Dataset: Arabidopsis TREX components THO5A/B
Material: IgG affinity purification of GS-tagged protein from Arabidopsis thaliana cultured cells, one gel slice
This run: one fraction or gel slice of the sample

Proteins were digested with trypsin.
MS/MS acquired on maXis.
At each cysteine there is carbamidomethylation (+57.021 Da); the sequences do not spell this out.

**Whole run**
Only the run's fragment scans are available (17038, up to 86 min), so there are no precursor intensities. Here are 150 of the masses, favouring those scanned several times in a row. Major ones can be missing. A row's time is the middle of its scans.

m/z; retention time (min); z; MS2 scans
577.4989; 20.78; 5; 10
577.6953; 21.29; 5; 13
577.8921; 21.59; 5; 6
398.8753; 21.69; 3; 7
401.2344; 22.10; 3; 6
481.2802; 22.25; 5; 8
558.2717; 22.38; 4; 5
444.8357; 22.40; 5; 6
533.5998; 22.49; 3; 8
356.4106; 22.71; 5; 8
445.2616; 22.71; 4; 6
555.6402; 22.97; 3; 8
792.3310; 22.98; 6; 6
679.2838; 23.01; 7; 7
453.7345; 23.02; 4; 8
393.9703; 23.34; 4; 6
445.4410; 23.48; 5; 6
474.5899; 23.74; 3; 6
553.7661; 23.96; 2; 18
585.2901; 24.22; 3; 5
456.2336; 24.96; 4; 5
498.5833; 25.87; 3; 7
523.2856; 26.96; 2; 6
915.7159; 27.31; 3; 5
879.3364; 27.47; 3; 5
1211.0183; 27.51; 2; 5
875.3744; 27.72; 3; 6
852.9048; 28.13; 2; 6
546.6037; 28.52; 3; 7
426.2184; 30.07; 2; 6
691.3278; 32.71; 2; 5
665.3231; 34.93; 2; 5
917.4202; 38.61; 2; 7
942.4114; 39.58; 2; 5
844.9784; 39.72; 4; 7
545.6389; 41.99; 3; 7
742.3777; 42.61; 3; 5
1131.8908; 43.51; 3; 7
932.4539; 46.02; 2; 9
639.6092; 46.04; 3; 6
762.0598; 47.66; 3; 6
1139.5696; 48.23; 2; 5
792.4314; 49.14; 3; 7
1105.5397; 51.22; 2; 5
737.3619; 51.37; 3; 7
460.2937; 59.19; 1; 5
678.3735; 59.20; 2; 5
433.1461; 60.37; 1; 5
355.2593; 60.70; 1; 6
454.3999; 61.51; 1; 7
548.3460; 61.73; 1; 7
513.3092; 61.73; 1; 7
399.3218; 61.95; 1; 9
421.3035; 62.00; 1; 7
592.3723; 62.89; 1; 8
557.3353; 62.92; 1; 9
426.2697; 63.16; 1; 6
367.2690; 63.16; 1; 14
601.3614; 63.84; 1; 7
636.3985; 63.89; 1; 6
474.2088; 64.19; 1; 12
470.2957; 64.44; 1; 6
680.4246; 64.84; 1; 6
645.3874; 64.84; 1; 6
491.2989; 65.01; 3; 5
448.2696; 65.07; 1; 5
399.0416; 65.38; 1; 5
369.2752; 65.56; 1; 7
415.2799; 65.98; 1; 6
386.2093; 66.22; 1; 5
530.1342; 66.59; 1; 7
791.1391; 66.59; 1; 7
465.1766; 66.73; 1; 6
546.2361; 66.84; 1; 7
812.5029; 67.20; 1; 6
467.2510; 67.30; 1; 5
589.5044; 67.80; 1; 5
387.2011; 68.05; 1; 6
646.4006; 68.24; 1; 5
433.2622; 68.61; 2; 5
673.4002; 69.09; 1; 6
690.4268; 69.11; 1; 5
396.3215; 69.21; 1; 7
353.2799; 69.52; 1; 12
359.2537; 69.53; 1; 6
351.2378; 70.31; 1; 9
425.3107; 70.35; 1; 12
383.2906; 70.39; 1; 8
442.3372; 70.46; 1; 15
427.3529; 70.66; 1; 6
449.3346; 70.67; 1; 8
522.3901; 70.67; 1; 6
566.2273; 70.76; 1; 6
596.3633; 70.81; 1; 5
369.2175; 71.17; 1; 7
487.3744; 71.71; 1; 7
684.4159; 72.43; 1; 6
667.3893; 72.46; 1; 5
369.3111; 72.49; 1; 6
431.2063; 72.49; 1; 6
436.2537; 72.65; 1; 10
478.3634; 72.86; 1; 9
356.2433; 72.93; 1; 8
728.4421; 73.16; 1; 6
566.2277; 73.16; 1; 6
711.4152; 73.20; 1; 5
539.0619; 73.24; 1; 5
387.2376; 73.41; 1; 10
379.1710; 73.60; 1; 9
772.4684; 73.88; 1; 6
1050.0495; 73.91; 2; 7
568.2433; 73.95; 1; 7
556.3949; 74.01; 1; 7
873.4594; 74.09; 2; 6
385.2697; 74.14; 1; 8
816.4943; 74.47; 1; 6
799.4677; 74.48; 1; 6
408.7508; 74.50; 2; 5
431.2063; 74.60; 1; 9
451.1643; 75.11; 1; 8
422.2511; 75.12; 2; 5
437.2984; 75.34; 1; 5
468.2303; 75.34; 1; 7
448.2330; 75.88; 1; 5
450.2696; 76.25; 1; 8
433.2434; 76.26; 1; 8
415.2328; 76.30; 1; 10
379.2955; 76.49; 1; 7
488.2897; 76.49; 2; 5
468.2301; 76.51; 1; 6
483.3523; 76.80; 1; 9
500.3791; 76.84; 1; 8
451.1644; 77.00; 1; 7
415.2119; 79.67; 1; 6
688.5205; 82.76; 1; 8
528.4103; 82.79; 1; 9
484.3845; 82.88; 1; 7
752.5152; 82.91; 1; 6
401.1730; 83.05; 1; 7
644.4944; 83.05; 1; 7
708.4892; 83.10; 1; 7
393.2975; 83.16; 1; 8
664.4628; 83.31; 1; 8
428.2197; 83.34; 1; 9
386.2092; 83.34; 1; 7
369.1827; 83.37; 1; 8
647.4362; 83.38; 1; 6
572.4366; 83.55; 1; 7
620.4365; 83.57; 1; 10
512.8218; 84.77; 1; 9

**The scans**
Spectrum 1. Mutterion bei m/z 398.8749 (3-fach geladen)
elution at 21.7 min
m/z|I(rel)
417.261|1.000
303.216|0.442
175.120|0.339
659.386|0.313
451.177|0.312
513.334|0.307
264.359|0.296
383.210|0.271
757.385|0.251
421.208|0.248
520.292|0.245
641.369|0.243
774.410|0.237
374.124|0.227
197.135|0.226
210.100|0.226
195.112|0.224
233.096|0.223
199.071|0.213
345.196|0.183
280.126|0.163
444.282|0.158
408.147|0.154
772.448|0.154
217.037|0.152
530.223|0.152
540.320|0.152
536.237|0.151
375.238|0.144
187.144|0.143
Potential peptides:
1. KYEDEINKR	good, 95%
Protein: Keratin, type II cytoskeletal 2 epidermal (KRT2, P35908, Homo sapiens) (or a close relative), a common contaminant
Interpreted peaks: 175.120 y1 | 303.216 y2 | 417.261 y3 | 659.386 y5 | 774.410 y6 | 421.208 b3 | 536.237 b4 | 641.369 y5-H2O | 757.385 y6-NH3 | 374.124 internal-EDE

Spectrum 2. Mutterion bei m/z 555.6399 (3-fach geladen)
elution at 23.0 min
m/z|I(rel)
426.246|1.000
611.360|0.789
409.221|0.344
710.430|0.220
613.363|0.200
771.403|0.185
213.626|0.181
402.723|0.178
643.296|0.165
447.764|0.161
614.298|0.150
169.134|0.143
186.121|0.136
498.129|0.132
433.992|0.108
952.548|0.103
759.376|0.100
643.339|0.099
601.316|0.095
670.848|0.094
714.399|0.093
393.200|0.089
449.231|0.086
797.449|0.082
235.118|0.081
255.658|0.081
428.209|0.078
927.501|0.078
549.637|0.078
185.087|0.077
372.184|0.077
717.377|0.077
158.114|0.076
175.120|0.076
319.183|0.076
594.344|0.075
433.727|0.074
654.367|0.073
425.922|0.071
Potential peptides:
1. KPVSSSGAGPSVGKPPGR	firm, 99%
Protein: Zinc finger protein ZOP1 (ZOP1, Q7XA66)
Interpreted peaks: 175.120 y1 | 426.246 y4 | 213.626 y4 2+ | 611.360 y6 | 710.430 y7 | 447.764 y9 2+ | 670.848 y15 2+ | 643.339 b7 | 771.403 b9 | 409.221 y4-NH3 | 549.637 precursor-H2O 3+ | 186.121 internal-GK

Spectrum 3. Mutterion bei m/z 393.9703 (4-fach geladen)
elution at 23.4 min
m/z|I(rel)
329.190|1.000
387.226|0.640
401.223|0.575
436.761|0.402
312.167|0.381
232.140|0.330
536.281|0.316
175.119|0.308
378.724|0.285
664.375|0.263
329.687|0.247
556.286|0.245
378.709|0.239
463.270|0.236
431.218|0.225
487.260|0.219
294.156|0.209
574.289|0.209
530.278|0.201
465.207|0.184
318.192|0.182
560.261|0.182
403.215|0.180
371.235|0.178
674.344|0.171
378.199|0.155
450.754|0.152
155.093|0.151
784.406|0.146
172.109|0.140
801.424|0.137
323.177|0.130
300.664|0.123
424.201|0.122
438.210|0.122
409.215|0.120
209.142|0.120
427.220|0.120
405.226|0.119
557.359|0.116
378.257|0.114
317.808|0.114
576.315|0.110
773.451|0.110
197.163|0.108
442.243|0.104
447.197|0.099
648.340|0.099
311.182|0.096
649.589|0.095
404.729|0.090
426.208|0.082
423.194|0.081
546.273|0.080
Potential peptides:
1. KLEHGVHVVSGTPGR	firm, 99%
Protein: Eukaryotic initiation factor 4A-III homolog (EIF4A3, Q94A52)
Interpreted peaks: 175.119 y1 | 232.140 y2 | 329.190 y3 | 487.260 y5 | 574.289 y6 | 371.235 b3 | 664.375 b6 | 801.424 b7 | 401.223 b7 2+ | 450.754 b8 2+ | 311.182 y3-H2O | 312.167 y3-NH3 | 556.286 y6-H2O | 378.199 y8-NH3 2+ | 784.406 b7-NH3 | 442.243 b8-NH3 2+ | 294.156 internal-HGV | 423.194 internal-EHGV

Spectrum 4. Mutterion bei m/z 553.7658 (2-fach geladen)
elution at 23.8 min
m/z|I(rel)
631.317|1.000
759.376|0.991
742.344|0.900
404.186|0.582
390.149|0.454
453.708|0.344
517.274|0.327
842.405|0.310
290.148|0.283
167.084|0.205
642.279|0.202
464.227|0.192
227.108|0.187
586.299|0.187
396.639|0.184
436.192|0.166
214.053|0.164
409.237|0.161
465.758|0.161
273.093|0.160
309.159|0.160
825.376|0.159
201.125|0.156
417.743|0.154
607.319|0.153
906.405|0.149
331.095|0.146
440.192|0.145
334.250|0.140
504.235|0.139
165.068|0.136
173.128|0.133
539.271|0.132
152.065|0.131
Potential peptides:
1. VTM[Oxidation]QNLNDR	firm, 99%
Protein: Keratin, type I cytoskeletal 10 (KRT10, P13645, Homo sapiens) (or a close relative), a common contaminant
Interpreted peaks: 290.148 y2 | 404.186 y3 | 517.274 y4 | 631.317 y5 | 759.376 y6 | 906.405 y7 | 453.708 y7 2+ | 504.235 y8 2+ | 201.125 b2 | 742.344 y6-NH3 | 173.128 a2

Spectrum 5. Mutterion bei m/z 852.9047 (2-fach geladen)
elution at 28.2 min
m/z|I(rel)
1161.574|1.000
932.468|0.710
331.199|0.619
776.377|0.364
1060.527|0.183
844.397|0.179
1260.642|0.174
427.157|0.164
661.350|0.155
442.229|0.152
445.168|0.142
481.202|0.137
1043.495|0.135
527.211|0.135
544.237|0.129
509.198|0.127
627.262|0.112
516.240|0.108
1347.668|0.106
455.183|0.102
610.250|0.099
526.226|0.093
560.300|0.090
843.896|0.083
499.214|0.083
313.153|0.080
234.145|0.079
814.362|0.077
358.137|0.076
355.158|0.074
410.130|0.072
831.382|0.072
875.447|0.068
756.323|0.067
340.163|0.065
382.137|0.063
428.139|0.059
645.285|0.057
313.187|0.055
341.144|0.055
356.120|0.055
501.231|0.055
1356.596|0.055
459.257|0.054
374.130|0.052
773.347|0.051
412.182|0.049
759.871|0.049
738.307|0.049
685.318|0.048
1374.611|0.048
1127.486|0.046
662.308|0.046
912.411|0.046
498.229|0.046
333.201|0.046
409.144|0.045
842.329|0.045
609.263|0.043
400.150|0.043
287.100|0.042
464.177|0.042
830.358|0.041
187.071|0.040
Potential peptides:
1. ADGNSVTQGVDTTQPSK	firm, 99%
Interpreted peaks: 234.145 y2 | 331.199 y3 | 459.257 y4 | 560.300 y5 | 661.350 y6 | 776.377 y7 | 875.447 y8 | 932.468 y9 | 1060.527 y10 | 1161.574 y11 | 1260.642 y12 | 1347.668 y13 | 759.871 y15 2+ | 187.071 b2 | 358.137 b4 | 445.168 b5 | 544.237 b6 | 645.285 b7 | 773.347 b8 | 830.358 b9 | 1374.611 b14 | 313.187 y3-H2O | 442.229 y4-NH3 | 1043.495 y10-NH3 | 427.157 b5-H2O | 428.139 b5-NH3 | 526.226 b6-H2O | 527.211 b6-NH3 | 756.323 b8-NH3 | 912.411 b10-NH3 | 1127.486 b12-H2O | 1356.596 b14-H2O | 516.240 a6 | 843.896 precursor-H2O 2+ | 844.397 precursor-NH3 2+ | 287.100 internal-DGN | 313.153 internal-QPS | 374.130 internal-DGNS

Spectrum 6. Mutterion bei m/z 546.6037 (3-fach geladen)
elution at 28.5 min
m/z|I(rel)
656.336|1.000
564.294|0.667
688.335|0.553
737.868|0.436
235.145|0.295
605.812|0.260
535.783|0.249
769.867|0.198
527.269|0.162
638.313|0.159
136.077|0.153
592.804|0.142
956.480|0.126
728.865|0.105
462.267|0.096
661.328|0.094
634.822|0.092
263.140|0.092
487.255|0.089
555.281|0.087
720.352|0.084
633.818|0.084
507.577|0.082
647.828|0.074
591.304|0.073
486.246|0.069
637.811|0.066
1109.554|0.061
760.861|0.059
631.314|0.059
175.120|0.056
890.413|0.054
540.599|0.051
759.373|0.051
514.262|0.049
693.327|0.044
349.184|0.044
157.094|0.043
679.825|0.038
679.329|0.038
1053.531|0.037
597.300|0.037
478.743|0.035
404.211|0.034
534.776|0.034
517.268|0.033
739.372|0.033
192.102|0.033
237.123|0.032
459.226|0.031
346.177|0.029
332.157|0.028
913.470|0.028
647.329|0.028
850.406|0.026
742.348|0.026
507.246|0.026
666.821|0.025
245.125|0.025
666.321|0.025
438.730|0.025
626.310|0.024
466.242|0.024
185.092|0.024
Potential peptides:
1. VYTM[Oxidation]GPPREELSSR	firm, 99%
Interpreted peaks: 175.120 y1 | 349.184 y3 | 462.267 y4 | 591.304 y5 | 720.352 y6 | 438.730 y7 2+ | 487.255 y8 2+ | 535.783 y9 2+ | 564.294 y10 2+ | 637.811 y11 2+ | 688.335 y12 2+ | 459.226 y12 3+ | 769.867 y13 2+ | 263.140 b2 | 332.157 y3-NH3 | 956.480 y8-NH3 | 478.743 y8-NH3 2+ | 1053.531 y9-NH3 | 527.269 y9-NH3 2+ | 605.812 y11-CH4SO 2+ | 656.336 y12-CH4SO 2+ | 679.329 y12-H2O 2+ | 737.868 y13-CH4SO 2+ | 760.861 y13-H2O 2+ | 245.125 b2-H2O | 346.177 b3-H2O | 679.825 b12-H2O 2+ | 235.145 a2 | 540.599 precursor-H2O 3+ | 136.077 immonium Y

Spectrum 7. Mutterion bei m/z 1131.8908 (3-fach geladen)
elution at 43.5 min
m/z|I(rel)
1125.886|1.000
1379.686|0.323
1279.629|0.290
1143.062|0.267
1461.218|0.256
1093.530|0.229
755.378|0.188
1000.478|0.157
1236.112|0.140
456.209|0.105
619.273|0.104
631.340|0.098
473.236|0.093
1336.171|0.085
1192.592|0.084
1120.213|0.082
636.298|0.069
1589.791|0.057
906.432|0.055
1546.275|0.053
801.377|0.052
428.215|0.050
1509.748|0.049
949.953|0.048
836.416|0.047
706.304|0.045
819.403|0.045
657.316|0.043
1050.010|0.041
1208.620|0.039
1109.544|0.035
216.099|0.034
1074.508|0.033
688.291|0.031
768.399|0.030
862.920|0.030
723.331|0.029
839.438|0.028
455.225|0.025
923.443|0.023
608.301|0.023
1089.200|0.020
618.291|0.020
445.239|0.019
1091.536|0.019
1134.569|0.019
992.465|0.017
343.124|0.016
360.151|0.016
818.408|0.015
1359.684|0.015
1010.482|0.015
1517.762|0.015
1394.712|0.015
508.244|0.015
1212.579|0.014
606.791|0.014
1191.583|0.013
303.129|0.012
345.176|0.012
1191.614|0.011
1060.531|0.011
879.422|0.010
Potential peptides:
1. QSSGLYSLSSVVSVTSSSQPVTCNVAHPATNTK	firm, 99%
Interpreted peaks: 631.340 y6 | 768.399 y7 | 839.438 y8 | 1212.579 y11 | 606.791 y11 2+ | 657.316 y12 2+ | 1509.748 y14 | 755.378 y14 2+ | 819.403 y15 2+ | 862.920 y16 2+ | 906.432 y17 2+ | 949.953 y18 2+ | 1000.478 y19 2+ | 1050.010 y20 2+ | 1093.530 y21 2+ | 1143.062 y22 2+ | 1192.592 y23 2+ | 1236.112 y24 2+ | 1279.629 y25 2+ | 1336.171 y26 2+ | 1379.686 y27 2+ | 1461.218 y28 2+ | 1517.762 y29 2+ | 1546.275 y30 2+ | 1589.791 y31 2+ | 1089.200 y32 3+ | 216.099 b2 | 303.129 b3 | 360.151 b4 | 473.236 b5 | 636.298 b6 | 723.331 b7 | 836.416 b8 | 923.443 b9 | 1010.482 b10 | 1109.544 b11 | 1208.620 b12 | 1394.712 b14 | 345.176 y3-NH3 | 445.239 y4-H2O | 343.124 b4-NH3 | 455.225 b5-H2O | 456.209 b5-NH3 | 618.291 b6-H2O | 619.273 b6-NH3 | 706.304 b7-NH3 | 818.408 b8-H2O | 992.465 b10-H2O | 1091.536 b11-H2O | 1191.583 b12-NH3 | 608.301 a6 | 1125.886 precursor-H2O 3+

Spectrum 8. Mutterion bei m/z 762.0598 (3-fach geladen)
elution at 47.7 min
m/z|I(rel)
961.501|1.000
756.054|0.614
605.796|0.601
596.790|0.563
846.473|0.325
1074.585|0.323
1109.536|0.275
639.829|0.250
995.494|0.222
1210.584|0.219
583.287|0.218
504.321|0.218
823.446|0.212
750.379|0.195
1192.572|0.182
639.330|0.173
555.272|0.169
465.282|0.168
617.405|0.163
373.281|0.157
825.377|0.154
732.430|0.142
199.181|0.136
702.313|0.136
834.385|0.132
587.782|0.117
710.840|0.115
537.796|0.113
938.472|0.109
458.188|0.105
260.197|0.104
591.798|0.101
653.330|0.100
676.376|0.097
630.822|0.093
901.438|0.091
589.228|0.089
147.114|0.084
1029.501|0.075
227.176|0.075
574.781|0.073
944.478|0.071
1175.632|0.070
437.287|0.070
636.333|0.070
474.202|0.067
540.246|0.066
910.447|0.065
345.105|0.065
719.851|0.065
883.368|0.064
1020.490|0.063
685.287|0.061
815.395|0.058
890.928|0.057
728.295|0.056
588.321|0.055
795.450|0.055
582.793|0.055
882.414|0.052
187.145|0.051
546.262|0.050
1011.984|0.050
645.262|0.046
Potential peptides:
1. IITHPNFN[Deamidated]GNTLDNDIMLIK	firm, 99%
Protein: Trypsin (P00761, Sus scrofa), a common contaminant
Interpreted peaks: 147.114 y1 | 260.197 y2 | 373.281 y3 | 187.145 y3 2+ | 504.321 y4 | 617.405 y5 | 732.430 y6 | 846.473 y7 | 961.501 y8 | 1074.585 y9 | 537.796 y9 2+ | 1175.632 y10 | 588.321 y10 2+ | 910.447 y16 2+ | 1029.501 y18 2+ | 227.176 b2 | 465.282 b4 | 676.376 b6 | 823.446 b7 | 938.472 b8 | 995.494 b9 | 1109.536 b10 | 555.272 b10 2+ | 1210.584 b11 | 605.796 b11 2+ | 719.851 b13 2+ | 834.385 b15 2+ | 890.928 b16 2+ | 944.478 y8-NH3 | 636.333 y11-H2O 2+ | 901.438 y16-H2O 2+ | 1020.490 y18-H2O 2+ | 546.262 b10-H2O 2+ | 1192.572 b11-H2O | 596.790 b11-H2O 2+ | 653.330 b12-H2O 2+ | 710.840 b13-H2O 2+ | 825.377 b15-H2O 2+ | 882.414 b16-NH3 2+ | 199.181 a2 | 437.287 a4 | 795.450 a7 | 756.054 precursor-H2O 3+ | 345.105 internal-DND | 458.188 internal-LDND | 474.202 internal-NDIM | 645.262 internal-PNFN[Deamidated]GN

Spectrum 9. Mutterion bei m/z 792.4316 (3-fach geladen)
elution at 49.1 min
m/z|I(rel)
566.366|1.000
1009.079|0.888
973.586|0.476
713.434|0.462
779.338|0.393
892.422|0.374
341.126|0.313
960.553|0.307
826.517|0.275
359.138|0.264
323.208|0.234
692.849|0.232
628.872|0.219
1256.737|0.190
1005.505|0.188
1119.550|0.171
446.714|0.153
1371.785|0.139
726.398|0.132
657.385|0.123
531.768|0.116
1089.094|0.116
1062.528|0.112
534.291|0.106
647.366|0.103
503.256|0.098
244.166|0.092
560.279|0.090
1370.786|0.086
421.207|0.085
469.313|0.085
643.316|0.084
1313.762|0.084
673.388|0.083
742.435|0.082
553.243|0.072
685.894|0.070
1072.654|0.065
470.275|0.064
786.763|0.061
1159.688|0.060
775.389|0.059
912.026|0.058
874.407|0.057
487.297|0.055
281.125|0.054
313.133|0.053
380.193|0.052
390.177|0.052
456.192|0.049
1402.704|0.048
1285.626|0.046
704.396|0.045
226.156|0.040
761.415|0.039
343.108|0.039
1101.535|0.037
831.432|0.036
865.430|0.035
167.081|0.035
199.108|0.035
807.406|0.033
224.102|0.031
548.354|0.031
Potential peptides:
1. PTCPPPELLGGPSVFIFPPKPK	firm, 99%
Interpreted peaks: 244.166 y2 | 469.313 y4 | 566.366 y5 | 713.434 y6 | 826.517 y7 | 973.586 y8 | 487.297 y8 2+ | 1072.654 y9 | 1159.688 y10 | 1256.737 y11 | 628.872 y11 2+ | 1313.762 y12 | 657.385 y12 2+ | 1370.786 y13 | 685.894 y13 2+ | 742.435 y14 2+ | 912.026 y17 2+ | 960.553 y18 2+ | 1009.079 y19 2+ | 1089.094 y20 2+ | 726.398 y20 3+ | 199.108 b2 | 359.138 b3 | 456.192 b4 | 553.243 b5 | 779.338 b7 | 892.422 b8 | 1005.505 b9 | 1062.528 b10 | 1119.550 b11 | 1402.704 b14 | 226.156 y2-H2O | 341.126 b3-H2O | 874.407 b8-H2O | 1101.535 b11-H2O | 1285.626 b13-H2O | 786.763 precursor-NH3 3+ | 323.208 internal-PPK | 421.207 internal-PPPE | 470.275 internal-FPPK | 534.291 internal-PPPEL | 1371.785 y13 iso1

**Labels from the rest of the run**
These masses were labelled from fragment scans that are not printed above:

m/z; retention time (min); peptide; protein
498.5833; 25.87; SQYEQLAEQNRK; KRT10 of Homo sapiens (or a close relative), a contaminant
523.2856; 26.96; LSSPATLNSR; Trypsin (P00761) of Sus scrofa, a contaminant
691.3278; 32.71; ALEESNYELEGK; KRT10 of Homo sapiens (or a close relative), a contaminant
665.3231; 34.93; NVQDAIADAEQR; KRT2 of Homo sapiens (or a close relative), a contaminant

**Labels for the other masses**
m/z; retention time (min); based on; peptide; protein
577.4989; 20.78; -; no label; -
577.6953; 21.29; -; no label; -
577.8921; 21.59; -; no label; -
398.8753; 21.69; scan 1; KYEDEINKR; KRT2 of Homo sapiens (or a close relative), a contaminant
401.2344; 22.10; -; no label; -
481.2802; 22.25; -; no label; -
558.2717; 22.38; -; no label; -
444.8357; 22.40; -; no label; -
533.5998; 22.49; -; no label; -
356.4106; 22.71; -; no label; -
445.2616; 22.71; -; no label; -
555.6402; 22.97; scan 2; KPVSSSGAGPSVGKPPGR; ZOP1
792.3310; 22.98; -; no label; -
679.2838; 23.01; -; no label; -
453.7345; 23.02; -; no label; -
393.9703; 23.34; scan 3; KLEHGVHVVSGTPGR; EIF4A3
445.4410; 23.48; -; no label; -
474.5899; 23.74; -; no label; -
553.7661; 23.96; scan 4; VTM[Oxidation]QNLNDR; KRT10 of Homo sapiens (or a close relative), a contaminant
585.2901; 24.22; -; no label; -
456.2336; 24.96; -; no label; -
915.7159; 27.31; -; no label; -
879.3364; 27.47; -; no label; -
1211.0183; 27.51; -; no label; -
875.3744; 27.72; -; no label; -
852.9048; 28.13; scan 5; ADGNSVTQGVDTTQPSK; -
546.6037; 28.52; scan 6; VYTM[Oxidation]GPPREELSSR; -
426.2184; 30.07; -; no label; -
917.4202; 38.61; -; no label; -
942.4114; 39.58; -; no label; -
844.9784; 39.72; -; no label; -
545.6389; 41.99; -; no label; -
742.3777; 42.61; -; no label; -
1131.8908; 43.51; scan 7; QSSGLYSLSSVVSVTSSSQPVTCNVAHPATNTK; -
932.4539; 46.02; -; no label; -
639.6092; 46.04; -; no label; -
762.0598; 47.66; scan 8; IITHPNFN[Deamidated]GNTLDNDIMLIK; Trypsin (P00761) of Sus scrofa, a contaminant
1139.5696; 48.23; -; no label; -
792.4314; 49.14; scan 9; PTCPPPELLGGPSVFIFPPKPK; -
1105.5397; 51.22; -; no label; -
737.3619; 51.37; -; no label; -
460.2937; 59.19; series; likely a PEG-type polymer or detergent, in a series 44.026 Da apart in neutral mass; -
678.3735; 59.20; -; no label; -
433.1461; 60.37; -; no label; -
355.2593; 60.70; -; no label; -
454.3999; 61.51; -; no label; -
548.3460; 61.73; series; likely a PEG-type polymer or detergent, in a series 44.026 Da apart in neutral mass; -
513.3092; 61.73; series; likely a PEG-type polymer or detergent, in a series 44.026 Da apart in neutral mass; -
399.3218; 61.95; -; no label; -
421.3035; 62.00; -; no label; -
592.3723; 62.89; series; likely a PEG-type polymer or detergent, in a series 44.026 Da apart in neutral mass; -
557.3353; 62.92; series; likely a PEG-type polymer or detergent, in a series 44.026 Da apart in neutral mass; -
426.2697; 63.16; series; likely a PEG-type polymer or detergent, in a series 44.026 Da apart in neutral mass; -
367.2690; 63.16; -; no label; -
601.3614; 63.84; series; likely a PEG-type polymer or detergent, in a series 44.026 Da apart in neutral mass; -
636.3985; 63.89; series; likely a PEG-type polymer or detergent, in a series 44.026 Da apart in neutral mass; -
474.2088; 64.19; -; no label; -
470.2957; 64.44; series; likely a PEG-type polymer or detergent, in a series 44.026 Da apart in neutral mass; -
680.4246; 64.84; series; likely a PEG-type polymer or detergent, in a series 44.026 Da apart in neutral mass; -
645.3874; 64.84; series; likely a PEG-type polymer or detergent, in a series 44.026 Da apart in neutral mass; -
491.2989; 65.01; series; likely a PEG-type polymer or detergent, in a series 44.026 Da apart in neutral mass; -
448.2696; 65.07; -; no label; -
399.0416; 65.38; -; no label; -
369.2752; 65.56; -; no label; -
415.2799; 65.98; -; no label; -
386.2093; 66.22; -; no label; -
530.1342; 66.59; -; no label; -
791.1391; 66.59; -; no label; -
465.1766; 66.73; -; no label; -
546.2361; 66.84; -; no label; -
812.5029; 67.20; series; likely a PEG-type polymer or detergent, in a series 44.026 Da apart in neutral mass; -
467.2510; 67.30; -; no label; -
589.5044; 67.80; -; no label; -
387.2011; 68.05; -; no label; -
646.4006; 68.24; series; likely a PEG-type polymer or detergent, in a series 44.026 Da apart in neutral mass; -
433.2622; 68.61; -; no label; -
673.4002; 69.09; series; likely a PEG-type polymer or detergent, in a series 44.026 Da apart in neutral mass; -
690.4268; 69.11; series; likely a PEG-type polymer or detergent, in a series 44.026 Da apart in neutral mass; -
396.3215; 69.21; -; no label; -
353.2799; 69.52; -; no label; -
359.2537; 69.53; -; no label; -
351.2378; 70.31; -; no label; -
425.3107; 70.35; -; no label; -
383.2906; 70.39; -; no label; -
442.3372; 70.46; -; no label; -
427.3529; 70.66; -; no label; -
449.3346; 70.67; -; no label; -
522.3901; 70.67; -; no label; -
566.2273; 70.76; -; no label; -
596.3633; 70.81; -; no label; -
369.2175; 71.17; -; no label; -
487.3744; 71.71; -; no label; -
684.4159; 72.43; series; likely a PEG-type polymer or detergent, in a series 44.026 Da apart in neutral mass; -
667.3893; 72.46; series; likely a PEG-type polymer or detergent, in a series 44.026 Da apart in neutral mass; -
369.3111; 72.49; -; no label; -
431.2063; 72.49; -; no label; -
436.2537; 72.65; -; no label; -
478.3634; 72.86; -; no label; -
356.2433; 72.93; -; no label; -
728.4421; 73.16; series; likely a PEG-type polymer or detergent, in a series 44.026 Da apart in neutral mass; -
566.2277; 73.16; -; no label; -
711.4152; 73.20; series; likely a PEG-type polymer or detergent, in a series 44.026 Da apart in neutral mass; -
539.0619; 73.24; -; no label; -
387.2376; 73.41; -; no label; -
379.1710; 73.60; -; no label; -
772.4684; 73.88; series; likely a PEG-type polymer or detergent, in a series 44.026 Da apart in neutral mass; -
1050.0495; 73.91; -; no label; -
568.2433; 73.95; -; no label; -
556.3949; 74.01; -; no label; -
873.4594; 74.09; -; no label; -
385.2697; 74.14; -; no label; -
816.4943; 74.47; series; likely a PEG-type polymer or detergent, in a series 44.026 Da apart in neutral mass; -
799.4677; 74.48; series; likely a PEG-type polymer or detergent, in a series 44.026 Da apart in neutral mass; -
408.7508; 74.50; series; likely a PEG-type polymer or detergent, in a series 44.026 Da apart in neutral mass; -
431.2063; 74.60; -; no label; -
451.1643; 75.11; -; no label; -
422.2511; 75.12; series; likely a PEG-type polymer or detergent, in a series 44.026 Da apart in neutral mass; -
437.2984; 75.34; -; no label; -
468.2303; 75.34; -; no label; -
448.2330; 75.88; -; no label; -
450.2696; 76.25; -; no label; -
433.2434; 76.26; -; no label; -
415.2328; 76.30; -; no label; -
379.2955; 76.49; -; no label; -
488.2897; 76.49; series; likely a PEG-type polymer or detergent, in a series 44.026 Da apart in neutral mass; -
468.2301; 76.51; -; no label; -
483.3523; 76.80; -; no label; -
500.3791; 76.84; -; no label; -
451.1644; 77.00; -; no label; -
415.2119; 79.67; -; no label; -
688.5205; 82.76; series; likely a PEG-type polymer or detergent, in a series 44.026 Da apart in neutral mass; -
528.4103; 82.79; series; likely a PEG-type polymer or detergent, in a series 44.026 Da apart in neutral mass; -
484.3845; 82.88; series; likely a PEG-type polymer or detergent, in a series 44.026 Da apart in neutral mass; -
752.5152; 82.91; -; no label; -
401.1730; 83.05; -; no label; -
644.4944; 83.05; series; likely a PEG-type polymer or detergent, in a series 44.026 Da apart in neutral mass; -
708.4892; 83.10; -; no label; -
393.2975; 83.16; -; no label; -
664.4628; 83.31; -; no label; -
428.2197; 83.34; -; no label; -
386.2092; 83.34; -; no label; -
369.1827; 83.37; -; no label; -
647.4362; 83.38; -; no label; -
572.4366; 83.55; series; likely a PEG-type polymer or detergent, in a series 44.026 Da apart in neutral mass; -
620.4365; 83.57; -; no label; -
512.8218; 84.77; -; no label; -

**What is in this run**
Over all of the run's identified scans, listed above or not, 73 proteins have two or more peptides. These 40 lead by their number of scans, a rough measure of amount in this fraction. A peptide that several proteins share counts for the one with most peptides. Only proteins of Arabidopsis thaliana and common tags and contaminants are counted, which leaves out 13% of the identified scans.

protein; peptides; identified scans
Keratin, type I cytoskeletal 10 (KRT10, P13645, Homo sapiens), a common contaminant; 34; 117
Keratin, type II cytoskeletal 2 epidermal (KRT2, P35908, Homo sapiens), a common contaminant; 46; 106
Keratin, type II cytoskeletal 1 (KRT1, P04264, Homo sapiens), a common contaminant; 33; 84
Trypsin (P00761, Sus scrofa), a common contaminant; 17; 80
Small nuclear ribonucleoprotein-associated protein (At4g20440, A0A384KCA8); 12; 46
Elongation factor 1-alpha 1 (A1, P0DH99); 11; 31
Keratin, type I cytoskeletal 9 (KRT9, P35527, Homo sapiens), a common contaminant; 14; 23
U1 small nuclear ribonucleoprotein 70 kDa (RNU1, Q42404); 13; 20
Pinin/SDK/MemA protein domain-containing protein (At1g15200, A0A654E9Y9); 10; 20
Keratin, type II cytoskeletal 5 (KRT5, P13647, Homo sapiens), a common contaminant; 12; 19
DNA-damage-repair/toleration protein 111 (DRT111, P42698); 10; 19
SAP domain-containing protein (AXX17_At4g45060, A0A178V0X9); 8; 19
Keratin, type I cytoskeletal 14 (KRT14, P02533, Homo sapiens), a common contaminant; 12; 18
Pre-mRNA-processing factor 19 homolog 2 (PRP19B, O22785); 10; 17
THO complex subunit 4B (ALY2, Q8L719); 8; 17
Chaperonin CPN60, mitochondrial (CPN60, P29197); 12; 16
Eukaryotic initiation factor 4A-III homolog (EIF4A3, Q94A52); 9; 16
hypothetical protein (AT9943_LOCUS14297, A0A7G2EW36); 11; 14
At2g43770 (At2g43770, O22826); 8; 13
ESP1 (AXX17_At1g68120, A0A178W8Y4); 7; 12
U2 small nuclear ribonucleoprotein A' (U2A', P43333); 8; 11
Zinc finger protein ZOP1 (ZOP1, Q7XA66); 2; 11
At5g22040 (At5g22040, Q9C584); 8; 10
THO complex subunit 4D (ALY4, Q6NQ72); 6; 9
Tubulin beta-3 chain (TUBB3, Q9ASR0) (or a close relative); 7; 8
Protein pleiotropic regulatory locus 1 (PRL1, Q42384); 5; 8
Splicing factor 3B subunit 4 (Q8LAF1); 5; 8
DNA/RNA-binding protein Alba-like domain-containing protein (AN1_LOCUS6637, A0A654EPD5); 6; 7
Histone deacetylase complex subunit SAP18 (At2g45640, O64644); 3; 7
Pre-mRNA-processing factor 19 homolog 1 (PRP19A, Q94BR4); 6; 6
rRNA 2'-O-methyltransferase fibrillarin 2 (FIB2, Q94AH9); 6; 6
At4g22010 (SKS4, O65449); 6; 6
U1 small nuclear ribonucleoprotein A (U1A, Q39244); 5; 6
Keratin, type I cytoskeletal 16 (KRT16, P08779, Homo sapiens), a common contaminant; 5; 6
Desmoglein-1 (DSG1, Q02413, Homo sapiens), a common contaminant; 5; 6
hypothetical protein (AT9943_LOCUS8299, A0A7G2EEZ1); 5; 6
Tubulin alpha-2 chain (TUBA2, B9DGT7) (or a close relative); 4; 6
2,4-dienoyl-CoA reductase [(3E)-enoyl-CoA-producing] (AT9943_LOCUS10848, A0A5S9XBH8); 4; 6
Protein HAIKU1 (IKU1, O82170); 3; 6
Actin-7 (ACT7, P53492); 5; 5